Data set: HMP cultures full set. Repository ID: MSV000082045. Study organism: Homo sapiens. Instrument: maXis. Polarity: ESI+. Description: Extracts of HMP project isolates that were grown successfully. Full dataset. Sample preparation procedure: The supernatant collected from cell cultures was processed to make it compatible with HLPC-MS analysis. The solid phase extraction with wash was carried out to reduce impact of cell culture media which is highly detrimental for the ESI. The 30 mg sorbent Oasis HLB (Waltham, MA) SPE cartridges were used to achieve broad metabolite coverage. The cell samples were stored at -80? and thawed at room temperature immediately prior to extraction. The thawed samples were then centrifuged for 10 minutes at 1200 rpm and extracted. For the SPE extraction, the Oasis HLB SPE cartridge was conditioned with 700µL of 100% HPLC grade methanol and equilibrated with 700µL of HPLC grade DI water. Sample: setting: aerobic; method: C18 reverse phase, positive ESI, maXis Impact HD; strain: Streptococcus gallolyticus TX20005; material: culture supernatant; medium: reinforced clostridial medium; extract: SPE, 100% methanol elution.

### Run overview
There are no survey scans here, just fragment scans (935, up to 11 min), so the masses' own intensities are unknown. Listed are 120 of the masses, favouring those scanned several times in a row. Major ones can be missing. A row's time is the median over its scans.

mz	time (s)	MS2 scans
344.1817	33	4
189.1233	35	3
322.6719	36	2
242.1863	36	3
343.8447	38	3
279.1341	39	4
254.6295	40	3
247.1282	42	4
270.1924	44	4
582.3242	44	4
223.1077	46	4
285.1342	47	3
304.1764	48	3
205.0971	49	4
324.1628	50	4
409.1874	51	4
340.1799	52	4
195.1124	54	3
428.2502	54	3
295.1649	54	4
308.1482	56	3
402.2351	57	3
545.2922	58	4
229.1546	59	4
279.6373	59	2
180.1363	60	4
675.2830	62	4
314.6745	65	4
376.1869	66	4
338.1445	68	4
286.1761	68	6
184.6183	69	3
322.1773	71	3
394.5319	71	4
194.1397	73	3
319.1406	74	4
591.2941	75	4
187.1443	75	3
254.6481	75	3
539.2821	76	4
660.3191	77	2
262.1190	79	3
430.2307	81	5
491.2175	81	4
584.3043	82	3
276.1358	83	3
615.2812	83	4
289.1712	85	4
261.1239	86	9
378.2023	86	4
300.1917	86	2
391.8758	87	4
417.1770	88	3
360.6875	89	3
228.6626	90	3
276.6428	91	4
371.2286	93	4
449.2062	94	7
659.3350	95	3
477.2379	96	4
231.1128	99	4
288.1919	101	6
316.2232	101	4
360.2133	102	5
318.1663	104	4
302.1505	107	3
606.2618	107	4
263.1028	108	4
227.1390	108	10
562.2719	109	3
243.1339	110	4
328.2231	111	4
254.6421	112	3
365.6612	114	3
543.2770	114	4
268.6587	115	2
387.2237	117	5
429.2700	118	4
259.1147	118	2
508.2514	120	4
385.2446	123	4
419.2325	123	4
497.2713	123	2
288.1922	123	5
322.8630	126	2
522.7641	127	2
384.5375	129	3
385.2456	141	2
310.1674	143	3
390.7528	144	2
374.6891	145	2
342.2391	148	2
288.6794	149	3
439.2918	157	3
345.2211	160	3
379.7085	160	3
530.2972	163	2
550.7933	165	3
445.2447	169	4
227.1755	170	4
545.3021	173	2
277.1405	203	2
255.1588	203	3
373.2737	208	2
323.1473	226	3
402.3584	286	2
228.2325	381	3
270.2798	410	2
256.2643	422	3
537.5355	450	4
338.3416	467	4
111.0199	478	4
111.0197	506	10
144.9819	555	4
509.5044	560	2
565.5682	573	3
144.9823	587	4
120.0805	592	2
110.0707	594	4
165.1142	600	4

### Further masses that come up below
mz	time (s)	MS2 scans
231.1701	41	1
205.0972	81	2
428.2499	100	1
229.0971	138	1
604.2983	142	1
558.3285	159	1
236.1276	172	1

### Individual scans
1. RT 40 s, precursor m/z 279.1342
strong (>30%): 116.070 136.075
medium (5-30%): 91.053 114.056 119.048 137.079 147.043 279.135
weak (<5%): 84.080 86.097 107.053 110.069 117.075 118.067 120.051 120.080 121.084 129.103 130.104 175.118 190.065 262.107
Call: Putatively tyrosyl-proline (C14H18N2O4, [M+H]+): N1(C(=O)C(N)Cc2ccc(O)cc2)CCCC1C(=O)O. (Organic acids and derivatives / Carboxylic acids and derivatives).
Peak formulas, by exact mass: m/z 84.080 C5H10N+; m/z 86.097 C5H12N+; m/z 91.053 C7H7+ benzyl/tropylium; m/z 116.070 C5H10NO2+ from *N1CCCC1C(=O)O; m/z 119.048 C8H7O+; m/z 136.075 C8H10NO+ tyrosine immonium; m/z 147.043 C9H7O2+; m/z 262.107 C14H16NO4+ loss of NH3; m/z 279.135 C14H19N2O4+ precursor

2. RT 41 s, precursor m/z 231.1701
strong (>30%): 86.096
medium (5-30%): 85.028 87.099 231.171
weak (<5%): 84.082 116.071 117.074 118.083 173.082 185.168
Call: Tentatively H-Ile-Val-OH, CCC(C)C(N)C(=O)NC(C(=O)O)C(C)C or a related isomer (C11H22N2O3, [M+H]+). Estimated probability 0.51. Class: Carboxylic acids and derivatives.
Peak formulas, by exact mass: m/z 85.028 C4H5O2+; m/z 86.096 C5H12N+; m/z 116.071 C5H10NO2+

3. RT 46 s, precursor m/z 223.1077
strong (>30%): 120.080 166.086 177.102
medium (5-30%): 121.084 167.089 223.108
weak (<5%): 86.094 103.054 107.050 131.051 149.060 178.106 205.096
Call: C11H14N2O3, seen as [M+H]+. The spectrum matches Glycyl-L-phenylalanine, c1ccccc1CC(NC(=O)CN)C(=O)O (MSI level 2). A positional isomer or stereoisomer could give the same spectrum. (Carboxylic acids and derivatives).
Peak formulas, by exact mass: m/z 103.054 C8H7+; m/z 149.060 C9H9O2+ from *C(Cc1ccccc1)C(=O)O; m/z 166.086 C9H12NO2+ from *NC(Cc1ccccc1)C(=O)O; m/z 177.102 C10H13N2O+ loss of CH2O2; m/z 205.096 C11H13N2O2+ loss of H2O; m/z 223.108 C11H15N2O3+ precursor

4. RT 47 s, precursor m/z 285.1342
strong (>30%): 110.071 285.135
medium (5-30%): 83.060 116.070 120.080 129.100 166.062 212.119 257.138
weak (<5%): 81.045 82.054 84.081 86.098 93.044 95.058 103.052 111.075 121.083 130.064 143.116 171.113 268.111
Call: Tentatively CYCLO(-HIS-PHE), O=C1NC(Cc2cnc[nH]2)C(=O)NC1Cc1ccccc1 or a related isomer (C15H16N4O2, [M+H]+). Estimated probability 0.62. Class: Carboxylic acids and derivatives.
Peak formulas, by exact mass: m/z 81.045 C4H5N2+; m/z 83.060 C4H7N2+; m/z 84.081 C5H10N+; m/z 93.044 C5H5N2+; m/z 110.071 C5H8N3+; m/z 116.070 C5H10NO2+; m/z 130.064 C9H8N+; m/z 166.062 C7H8N3O2+; m/z 257.138 C14H17N4O+ loss of CO; m/z 285.135 C15H17N4O2+ precursor

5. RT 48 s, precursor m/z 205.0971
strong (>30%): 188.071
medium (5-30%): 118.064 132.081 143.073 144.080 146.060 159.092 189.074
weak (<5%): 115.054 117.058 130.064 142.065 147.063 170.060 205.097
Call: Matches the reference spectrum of Tryptophan. Formula C11H12N2O2, ion [M+H]+, structure C(=O)(O)C(N)Cc1c[nH]c2ccccc12. Ambiguous: O=C(O)CNCc1c[nH]c2ccccc12 fits too.
Peak formulas, by exact mass: m/z 115.054 C9H7+ loss of C2H6N2O2; m/z 118.064 C8H8N+ loss of C3H5NO2; m/z 130.064 C9H8N+ loss of C2H5NO2; m/z 132.081 C9H10N+ loss of C2H3NO2; m/z 142.065 C10H8N+ loss of CH5NO2; m/z 144.080 C10H10N+ loss of CH3NO2; m/z 146.060 C9H8NO+ loss of C2H5NO; m/z 159.092 C10H11N2+ loss of CH2O2; m/z 170.060 C11H8NO+ loss of H2O + NH3; m/z 188.071 C11H10NO2+ loss of NH3; m/z 205.097 C11H13N2O2+ precursor

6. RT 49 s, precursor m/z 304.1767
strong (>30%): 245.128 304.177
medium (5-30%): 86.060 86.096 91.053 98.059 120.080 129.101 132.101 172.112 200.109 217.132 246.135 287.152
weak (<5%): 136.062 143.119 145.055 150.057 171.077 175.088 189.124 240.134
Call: [M+H]+ of C15H21N5O2; probably N=C(N)NCCCC1NC(=O)C(Cc2ccccc2)NC1=O or a near isomer. Estimated probability 0.74. Class: Carboxylic acids and derivatives.
Peak formulas, by exact mass: m/z 86.060 C4H8NO+; m/z 86.096 C5H12N+; m/z 91.053 C7H7+; m/z 132.101 C6H14NO2+; m/z 136.062 C5H6N5+; m/z 172.112 C12H14N+; m/z 189.124 C11H15N3+•; m/z 217.132 C13H17N2O+ loss of C2H5N3O; m/z 245.128 C14H17N2O2+ loss of CH5N3; m/z 246.135 C12H16N5O+ loss of C3H6O; m/z 287.152 C15H19N4O2+ loss of NH3; m/z 304.177 C15H22N5O2+ precursor

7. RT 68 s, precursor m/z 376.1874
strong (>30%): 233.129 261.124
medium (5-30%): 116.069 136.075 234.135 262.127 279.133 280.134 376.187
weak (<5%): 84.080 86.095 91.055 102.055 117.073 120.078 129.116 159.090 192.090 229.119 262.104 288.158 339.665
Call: [M+H]+ of C19H25N3O5; probably Pro-Tyr-Pro, O=C(NC(Cc1ccc(O)cc1)C(=O)N1CCCC1C(=O)O)C1CCCN1 or a near isomer. Estimated probability 0.72.
Peak formulas, by exact mass: m/z 86.095 C5H12N+; m/z 116.069 C5H10NO2+; m/z 136.075 C8H10NO+; m/z 233.129 C13H17N2O2+; m/z 261.124 C14H17N2O3+; m/z 279.133 C14H19N2O4+ loss of C5H7NO; m/z 376.187 C19H26N3O5+ precursor

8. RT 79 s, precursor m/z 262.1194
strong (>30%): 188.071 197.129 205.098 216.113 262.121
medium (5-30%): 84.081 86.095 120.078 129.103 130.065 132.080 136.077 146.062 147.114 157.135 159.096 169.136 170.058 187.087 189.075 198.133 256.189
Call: Tentatively Glycyl-tryptophan, NCC(=O)NC(Cc1c[nH]c2ccccc12)C(=O)O or a related isomer (C13H15N3O3, [M+H]+). Estimated probability 0.64. Class: Carboxylic acids and derivatives.
Peak formulas, by exact mass: m/z 84.081 C5H10N+; m/z 86.095 C5H12N+; m/z 130.065 C9H8N+; m/z 132.080 C9H10N+; m/z 187.087 C11H11N2O+ loss of C2H5NO2; m/z 188.071 C11H10NO2+ loss of C2H6N2O; m/z 205.098 C11H13N2O2+ loss of C2H3NO; m/z 216.113 C12H14N3O+ loss of CH2O2; m/z 262.121 C13H16N3O3+ precursor

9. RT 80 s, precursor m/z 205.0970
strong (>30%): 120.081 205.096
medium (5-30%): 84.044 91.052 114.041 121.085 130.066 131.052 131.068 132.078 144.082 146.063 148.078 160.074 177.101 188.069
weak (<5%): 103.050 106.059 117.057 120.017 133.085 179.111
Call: Tentatively O=C1CNC(=O)C(Cc2ccccc2)N1 or a related isomer (C11H12N2O2, [M+H]+). Estimated probability 0.54. Class: Carboxylic acids and derivatives.
Peak formulas, by exact mass: m/z 84.044 C4H6NO+; m/z 103.050 C3H7N2O2+; m/z 160.074 C10H10NO+ loss of CH3NO; m/z 177.101 C10H13N2O+ loss of CO; m/z 188.069 C11H10NO2+ loss of NH3; m/z 205.096 C11H13N2O2+ precursor

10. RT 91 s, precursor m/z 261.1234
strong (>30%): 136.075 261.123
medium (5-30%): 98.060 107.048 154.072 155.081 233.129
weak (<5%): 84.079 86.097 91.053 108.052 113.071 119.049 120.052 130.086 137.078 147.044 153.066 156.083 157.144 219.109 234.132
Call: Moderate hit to cyclo(tyrosyl-prolyl), c1cc(O)ccc1CC1N=C(O)C2CCCN2C1=O; C14H16N2O3 as [M+H]+. The formula is firmer than the structure. Compound class: Organic acids and derivatives > Carboxylic acids and derivatives.
Peak formulas, by exact mass: m/z 91.053 C7H7+; m/z 98.060 C5H8NO+; m/z 107.048 C7H7O+; m/z 113.071 C5H9N2O+; m/z 119.049 C8H7O+; m/z 136.075 C8H10NO+; m/z 147.044 C9H7O2+; m/z 153.066 C7H9N2O2+; m/z 154.072 C7H10N2O2+•; m/z 155.081 C7H11N2O2+; m/z 233.129 C13H17N2O2+ loss of CO; m/z 261.123 C14H17N2O3+ precursor

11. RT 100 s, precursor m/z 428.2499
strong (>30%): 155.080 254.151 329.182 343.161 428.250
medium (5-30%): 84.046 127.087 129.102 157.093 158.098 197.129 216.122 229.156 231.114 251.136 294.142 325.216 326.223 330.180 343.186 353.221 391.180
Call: Tentatively CC(C)C(N)C(=O)N1CCCC1C(=O)NCC(=O)NC(C(=O)NCC(=O)O)C(C)C or a related isomer (C19H33N5O6, [M+H]+). Estimated probability 0.66. Class: Polypeptides.
Peak formulas, by exact mass: m/z 127.087 C6H11N2O+; m/z 155.080 C7H11N2O2+; m/z 231.114 C13H15N2O2+; m/z 294.142 C14H20N3O4+; m/z 329.182 C14H25N4O5+ loss of C5H9NO; m/z 330.180 C18H24N3O3+; m/z 343.161 C14H23N4O6+ loss of C5H11N; m/z 343.186 C16H27N2O6+ loss of C3H7N3; m/z 428.250 C19H34N5O6+ precursor

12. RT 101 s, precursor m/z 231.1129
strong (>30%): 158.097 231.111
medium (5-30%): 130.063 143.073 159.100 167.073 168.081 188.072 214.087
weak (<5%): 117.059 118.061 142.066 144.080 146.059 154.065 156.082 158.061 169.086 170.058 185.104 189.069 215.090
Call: [M+H]+ of Tetrahydroharman-3-carboxylic acid (C13H14N2O2); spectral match. CC1NC(C(=O)O)Cc2c1[nH]c1ccccc21.
Peak formulas, by exact mass: m/z 143.073 C10H9N+•; m/z 144.080 C10H10N+ loss of C3H5NO2; m/z 146.059 C9H8NO+ loss of C4H7NO; m/z 154.065 C11H8N+ loss of C2H7NO2; m/z 158.097 C11H12N+ loss of C2H3NO2; m/z 168.081 C12H10N+ loss of CH5NO2; m/z 188.072 C11H10NO2+ loss of C2H5N; m/z 214.087 C13H12NO2+ loss of NH3; m/z 231.111 C13H15N2O2+ precursor

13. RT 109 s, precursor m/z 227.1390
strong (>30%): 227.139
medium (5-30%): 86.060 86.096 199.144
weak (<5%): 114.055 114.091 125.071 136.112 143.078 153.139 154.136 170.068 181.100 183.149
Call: [M+H]+, C11H18N2O3, C12CC(O)CN1C(=O)C(CC(C)C)NC2=O, cyclo(L-Leu-L-4-Hyp) [level 2] A positional isomer or stereoisomer could give the same spectrum. Class: Carboxylic acids and derivatives.
Peak formulas, by exact mass: m/z 86.060 C4H8NO+; m/z 86.096 C5H12N+; m/z 114.055 C5H8NO2+; m/z 114.091 C6H12NO+; m/z 136.112 C9H14N+ loss of C2H5NO3; m/z 153.139 C9H17N2+ loss of C2H2O3; m/z 199.144 C10H19N2O2+ loss of CO; m/z 227.139 C11H19N2O3+ precursor

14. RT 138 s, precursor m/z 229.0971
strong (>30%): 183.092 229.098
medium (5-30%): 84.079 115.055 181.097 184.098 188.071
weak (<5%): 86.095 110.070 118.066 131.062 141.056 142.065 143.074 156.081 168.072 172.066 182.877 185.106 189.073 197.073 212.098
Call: [M+H]+ of C13H12N2O2; best candidate, uncertain: CC1=NC(C(=O)O)Cc2c1[nH]c1ccccc21. Estimated probability 0.70.
Peak formulas, by exact mass: m/z 115.055 C9H7+; m/z 183.092 C12H11N2+ loss of CH2O2; m/z 188.071 C11H10NO2+ loss of C2H3N; m/z 229.098 C13H13N2O2+ precursor
Structure candidates for C13H12N2O2 [M+H]+, most likely first: CC1=NC(C(=O)O)Cc2c1[nH]c1ccccc21 (0.70); none of these (0.30)

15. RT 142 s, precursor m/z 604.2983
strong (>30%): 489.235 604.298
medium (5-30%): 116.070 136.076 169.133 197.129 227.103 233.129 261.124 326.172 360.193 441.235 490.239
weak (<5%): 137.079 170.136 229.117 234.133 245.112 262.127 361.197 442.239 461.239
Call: [M+H]+ of C29H41N5O9; probably beta-casochemotide-1, CC(C)C(NC(=O)C1CCCN1C(=O)C(N)Cc1ccc(O)cc1)C(=O)NC(CCC(=O)O)C(=O)N1CCCC1C(=O)O or a near isomer. Estimated probability 0.77. Class: Polypeptides.
Peak formulas, by exact mass: m/z 116.070 C5H10NO2+; m/z 136.076 C8H10NO+; m/z 169.133 C9H17N2O+; m/z 197.129 C10H17N2O2+; m/z 227.103 C10H15N2O4+; m/z 229.117 C10H17N2O4+; m/z 233.129 C13H17N2O2+; m/z 245.112 C10H17N2O5+; m/z 261.124 C14H17N2O3+; m/z 489.235 C24H33N4O7+; m/z 604.298 C29H42N5O9+ precursor

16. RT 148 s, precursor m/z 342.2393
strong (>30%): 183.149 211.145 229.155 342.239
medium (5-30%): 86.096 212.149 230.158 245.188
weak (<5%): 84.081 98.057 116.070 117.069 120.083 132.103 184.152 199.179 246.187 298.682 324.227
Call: [M+H]+ of C17H31N3O4. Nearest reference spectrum diprotin A, CCC(C)C(N)C(=O)N1CCCC1C(=O)NC(C(=O)O)C(C)CC; the fit is partial, so an isomer is as likely. Belongs to Organic acids and derivatives / Carboxylic acids and derivatives.
Peak formulas, by exact mass: m/z 86.096 C5H12N+; m/z 132.103 C6H14NO2+; m/z 183.149 C10H19N2O+; m/z 211.145 C11H19N2O2+; m/z 229.155 C11H21N2O3+; m/z 342.239 C17H32N3O4+ precursor

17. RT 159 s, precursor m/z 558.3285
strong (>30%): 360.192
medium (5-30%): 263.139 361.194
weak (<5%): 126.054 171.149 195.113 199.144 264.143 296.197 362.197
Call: [M+H]+ of C29H43N5O6; probably CC(C)C(N)C(=O)NC(C(=O)N1CCCC1C(=O)N1CCCC1C(=O)NC(Cc1ccccc1)C(=O)O)C(C)C or a near isomer. Estimated probability 0.78.
Peak formulas, by exact mass: m/z 263.139 C14H19N2O3+; m/z 360.192 C19H26N3O4+

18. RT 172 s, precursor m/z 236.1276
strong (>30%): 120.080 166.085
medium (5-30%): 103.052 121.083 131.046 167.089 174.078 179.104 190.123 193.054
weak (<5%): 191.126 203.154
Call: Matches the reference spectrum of Phe-C4:0. Formula C13H17NO3, ion [M+H]+, structure CCCC(=O)NC(Cc1ccccc1)C(=O)O. Stereochemistry is not determined.
Peak formulas, by exact mass: m/z 166.085 C9H12NO2+ from *NC(Cc1ccccc1)C(=O)O; m/z 190.123 C12H16NO+ loss of CH2O2

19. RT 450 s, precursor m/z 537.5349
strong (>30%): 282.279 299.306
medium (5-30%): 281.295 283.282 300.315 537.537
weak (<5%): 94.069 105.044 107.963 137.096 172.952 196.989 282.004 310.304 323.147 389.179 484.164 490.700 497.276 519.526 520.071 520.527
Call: Tentatively N-[2-(hexadecanoylamino)ethyl]hexadecanamide, CCCCCCCCCCCCCCCC(=O)NCCNC(=O)CCCCCCCCCCCCCCC or a related isomer (C34H68N2O2, [M+H]+). Estimated probability 0.66.
Peak formulas, by exact mass: m/z 281.295 C18H37N2+; m/z 282.279 C18H36NO+; m/z 299.306 C18H39N2O+; m/z 537.537 C34H69N2O2+ precursor

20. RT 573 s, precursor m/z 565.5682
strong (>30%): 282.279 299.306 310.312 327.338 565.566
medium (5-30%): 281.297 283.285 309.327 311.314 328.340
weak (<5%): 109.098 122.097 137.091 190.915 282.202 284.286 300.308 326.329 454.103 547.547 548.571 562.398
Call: [M+H]+ of C36H72N2O2; probably N-[2-(hexadecanoylamino)ethyl]octadecanamide, CCCCCCCCCCCCCCCCCC(=O)NCCNC(=O)CCCCCCCCCCCCCCC or a near isomer. Estimated probability 0.73.
Peak formulas, by exact mass: m/z 282.279 C18H36NO+; m/z 299.306 C18H39N2O+; m/z 309.327 C20H41N2+; m/z 310.312 C20H40NO+; m/z 327.338 C20H43N2O+; m/z 565.566 C36H73N2O2+ precursor

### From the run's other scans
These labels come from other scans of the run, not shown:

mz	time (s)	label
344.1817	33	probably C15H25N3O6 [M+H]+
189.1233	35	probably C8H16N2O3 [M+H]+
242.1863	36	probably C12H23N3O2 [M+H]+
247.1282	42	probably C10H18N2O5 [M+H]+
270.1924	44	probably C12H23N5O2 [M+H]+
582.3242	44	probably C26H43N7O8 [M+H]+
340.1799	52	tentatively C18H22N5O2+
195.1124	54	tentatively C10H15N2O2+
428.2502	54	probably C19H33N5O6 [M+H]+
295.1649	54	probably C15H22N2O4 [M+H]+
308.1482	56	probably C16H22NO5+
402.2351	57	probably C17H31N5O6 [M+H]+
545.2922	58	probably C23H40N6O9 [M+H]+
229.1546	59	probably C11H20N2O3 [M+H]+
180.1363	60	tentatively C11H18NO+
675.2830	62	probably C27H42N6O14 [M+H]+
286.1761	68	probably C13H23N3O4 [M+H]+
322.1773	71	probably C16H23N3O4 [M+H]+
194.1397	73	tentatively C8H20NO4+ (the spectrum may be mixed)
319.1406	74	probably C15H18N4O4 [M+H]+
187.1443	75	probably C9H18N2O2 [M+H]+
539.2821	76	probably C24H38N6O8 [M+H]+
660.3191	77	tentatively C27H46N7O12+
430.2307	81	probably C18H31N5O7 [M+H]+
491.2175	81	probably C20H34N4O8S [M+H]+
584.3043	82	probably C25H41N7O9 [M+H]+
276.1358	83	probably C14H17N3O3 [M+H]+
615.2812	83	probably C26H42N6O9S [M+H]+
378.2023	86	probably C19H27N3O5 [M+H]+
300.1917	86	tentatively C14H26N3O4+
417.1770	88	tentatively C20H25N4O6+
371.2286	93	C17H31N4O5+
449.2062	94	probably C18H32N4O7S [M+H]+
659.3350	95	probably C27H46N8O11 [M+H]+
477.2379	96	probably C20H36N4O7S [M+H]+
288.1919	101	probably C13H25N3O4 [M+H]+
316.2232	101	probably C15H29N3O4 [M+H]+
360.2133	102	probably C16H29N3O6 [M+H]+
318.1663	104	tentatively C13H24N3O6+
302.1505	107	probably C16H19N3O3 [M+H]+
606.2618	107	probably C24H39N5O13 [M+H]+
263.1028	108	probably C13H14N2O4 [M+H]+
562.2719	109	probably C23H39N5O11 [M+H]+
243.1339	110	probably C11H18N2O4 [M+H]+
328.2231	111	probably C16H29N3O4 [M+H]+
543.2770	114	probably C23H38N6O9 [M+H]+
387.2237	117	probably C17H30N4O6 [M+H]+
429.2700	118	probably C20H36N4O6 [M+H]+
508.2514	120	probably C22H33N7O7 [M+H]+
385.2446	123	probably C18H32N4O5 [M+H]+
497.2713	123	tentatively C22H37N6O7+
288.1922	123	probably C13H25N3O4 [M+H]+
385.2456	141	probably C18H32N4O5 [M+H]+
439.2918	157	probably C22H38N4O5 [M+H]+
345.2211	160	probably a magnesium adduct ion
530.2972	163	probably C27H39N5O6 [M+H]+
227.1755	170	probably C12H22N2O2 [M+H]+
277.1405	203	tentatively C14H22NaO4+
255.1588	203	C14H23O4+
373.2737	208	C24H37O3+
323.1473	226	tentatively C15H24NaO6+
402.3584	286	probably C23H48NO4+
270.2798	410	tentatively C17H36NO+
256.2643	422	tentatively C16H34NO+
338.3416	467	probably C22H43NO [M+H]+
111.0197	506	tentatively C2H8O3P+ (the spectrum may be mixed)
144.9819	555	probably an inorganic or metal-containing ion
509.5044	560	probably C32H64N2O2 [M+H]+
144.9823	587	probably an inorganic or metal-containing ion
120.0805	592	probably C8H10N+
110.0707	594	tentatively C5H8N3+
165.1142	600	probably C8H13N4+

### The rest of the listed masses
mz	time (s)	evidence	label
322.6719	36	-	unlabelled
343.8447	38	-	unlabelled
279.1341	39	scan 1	putatively tyrosyl-proline, C14H18N2O4 [M+H]+
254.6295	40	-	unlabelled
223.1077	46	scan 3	putatively Glycyl-L-phenylalanine, C11H14N2O3 [M+H]+
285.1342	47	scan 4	tentatively CYCLO(-HIS-PHE) or an isomer, C15H16N4O2 [M+H]+
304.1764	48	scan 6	likely N=C(N)NCCCC1NC(=O)C(Cc2ccccc2)NC1=O or an isomer, C15H21N5O2 [M+H]+
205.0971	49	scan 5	putatively Tryptophan or an isomer, C11H12N2O2 [M+H]+
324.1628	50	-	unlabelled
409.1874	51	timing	probably [2M+H]+ of the molecule that gives 205.0971 (putatively Tryptophan or an isomer)
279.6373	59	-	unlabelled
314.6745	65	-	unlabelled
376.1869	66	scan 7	likely Pro-Tyr-Pro or an isomer, C19H25N3O5 [M+H]+
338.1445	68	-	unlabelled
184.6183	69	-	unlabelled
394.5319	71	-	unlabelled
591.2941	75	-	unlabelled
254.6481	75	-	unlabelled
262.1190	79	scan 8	tentatively Glycyl-tryptophan or an isomer, C13H15N3O3 [M+H]+
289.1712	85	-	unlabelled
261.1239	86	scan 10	tentatively cyclo(tyrosyl-prolyl) or an isomer, C14H16N2O3 [M+H]+
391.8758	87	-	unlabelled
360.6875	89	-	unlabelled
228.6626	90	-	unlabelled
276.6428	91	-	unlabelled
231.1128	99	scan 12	putatively Tetrahydroharman-3-carboxylic acid, C13H14N2O2 [M+H]+
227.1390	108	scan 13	putatively cyclo(L-Leu-L-4-Hyp) or an isomer, C11H18N2O3 [M+H]+
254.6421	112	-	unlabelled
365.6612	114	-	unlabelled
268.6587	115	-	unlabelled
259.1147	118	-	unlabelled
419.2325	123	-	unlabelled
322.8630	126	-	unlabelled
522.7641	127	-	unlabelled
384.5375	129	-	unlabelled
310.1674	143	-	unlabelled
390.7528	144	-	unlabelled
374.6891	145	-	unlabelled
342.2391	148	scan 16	tentatively diprotin A or an isomer, C17H31N3O4 [M+H]+
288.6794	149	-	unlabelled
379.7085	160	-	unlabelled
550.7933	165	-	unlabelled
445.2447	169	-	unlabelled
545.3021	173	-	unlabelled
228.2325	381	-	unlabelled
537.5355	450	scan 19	tentatively N-[2-(hexadecanoylamino)ethyl]hexadecanamide or an isomer, C34H68N2O2 [M+H]+, usually a lab contaminant
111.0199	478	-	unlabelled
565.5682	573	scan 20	likely N-[2-(hexadecanoylamino)ethyl]octadecanamide or an isomer, C36H72N2O2 [M+H]+, usually a lab contaminant
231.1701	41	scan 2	tentatively H-Ile-Val-OH or an isomer, C11H22N2O3 [M+H]+
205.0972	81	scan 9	tentatively O=C1CNC(=O)C(Cc2ccccc2)N1 or an isomer, C11H12N2O2 [M+H]+
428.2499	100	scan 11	tentatively CC(C)C(N)C(=O)N1CCCC1C(=O)NCC(=O)NC(C(=O)NCC(=O)O)C(C)C or an isomer, C19H33N5O6 [M+H]+
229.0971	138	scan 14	tentatively CC1=NC(C(=O)O)Cc2c1[nH]c1ccccc21, C13H12N2O2 [M+H]+
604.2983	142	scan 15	likely beta-casochemotide-1 or an isomer, C29H41N5O9 [M+H]+
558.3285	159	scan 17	likely CC(C)C(N)C(=O)NC(C(=O)N1CCCC1C(=O)N1CCCC1C(=O)NC(Cc1ccccc1)C(=O)O)C(C)C or an isomer, C29H43N5O6 [M+H]+
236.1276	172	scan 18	putatively Phe-C4:0, C13H17NO3 [M+H]+

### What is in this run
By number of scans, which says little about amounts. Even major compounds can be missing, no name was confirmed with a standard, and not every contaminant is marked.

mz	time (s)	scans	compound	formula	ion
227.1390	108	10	putatively cyclo(L-Leu-L-4-Hyp) or an isomer	C11H18N2O3	[M+H]+
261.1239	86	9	tentatively cyclo(tyrosyl-prolyl) or an isomer	C14H16N2O3	[M+H]+
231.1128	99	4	putatively Tetrahydroharman-3-carboxylic acid	C13H14N2O2	[M+H]+
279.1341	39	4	putatively tyrosyl-proline	C14H18N2O4	[M+H]+
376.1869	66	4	likely Pro-Tyr-Pro or an isomer	C19H25N3O5	[M+H]+
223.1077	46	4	putatively Glycyl-L-phenylalanine	C11H14N2O3	[M+H]+
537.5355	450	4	tentatively N-[2-(hexadecanoylamino)ethyl]hexadecanamide or an isomer, usually a lab contaminant	C34H68N2O2	[M+H]+
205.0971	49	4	putatively Tryptophan or an isomer	C11H12N2O2	[M+H]+
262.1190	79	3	tentatively Glycyl-tryptophan or an isomer	C13H15N3O3	[M+H]+
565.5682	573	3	likely N-[2-(hexadecanoylamino)ethyl]octadecanamide or an isomer, usually a lab contaminant	C36H72N2O2	[M+H]+
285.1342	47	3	tentatively CYCLO(-HIS-PHE) or an isomer	C15H16N4O2	[M+H]+
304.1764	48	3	likely N=C(N)NCCCC1NC(=O)C(Cc2ccccc2)NC1=O or an isomer	C15H21N5O2	[M+H]+
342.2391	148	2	tentatively diprotin A or an isomer	C17H31N3O4	[M+H]+
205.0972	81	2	tentatively O=C1CNC(=O)C(Cc2ccccc2)N1 or an isomer	C11H12N2O2	[M+H]+
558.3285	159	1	likely CC(C)C(N)C(=O)NC(C(=O)N1CCCC1C(=O)N1CCCC1C(=O)NC(Cc1ccccc1)C(=O)O)C(C)C or an isomer	C29H43N5O6	[M+H]+
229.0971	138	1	tentatively CC1=NC(C(=O)O)Cc2c1[nH]c1ccccc21	C13H12N2O2	[M+H]+
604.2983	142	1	likely beta-casochemotide-1 or an isomer	C29H41N5O9	[M+H]+
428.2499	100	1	tentatively CC(C)C(N)C(=O)N1CCCC1C(=O)NCC(=O)NC(C(=O)NCC(=O)O)C(C)C or an isomer	C19H33N5O6	[M+H]+
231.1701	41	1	tentatively H-Ile-Val-OH or an isomer	C11H22N2O3	[M+H]+
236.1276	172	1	putatively Phe-C4:0	C13H17NO3	[M+H]+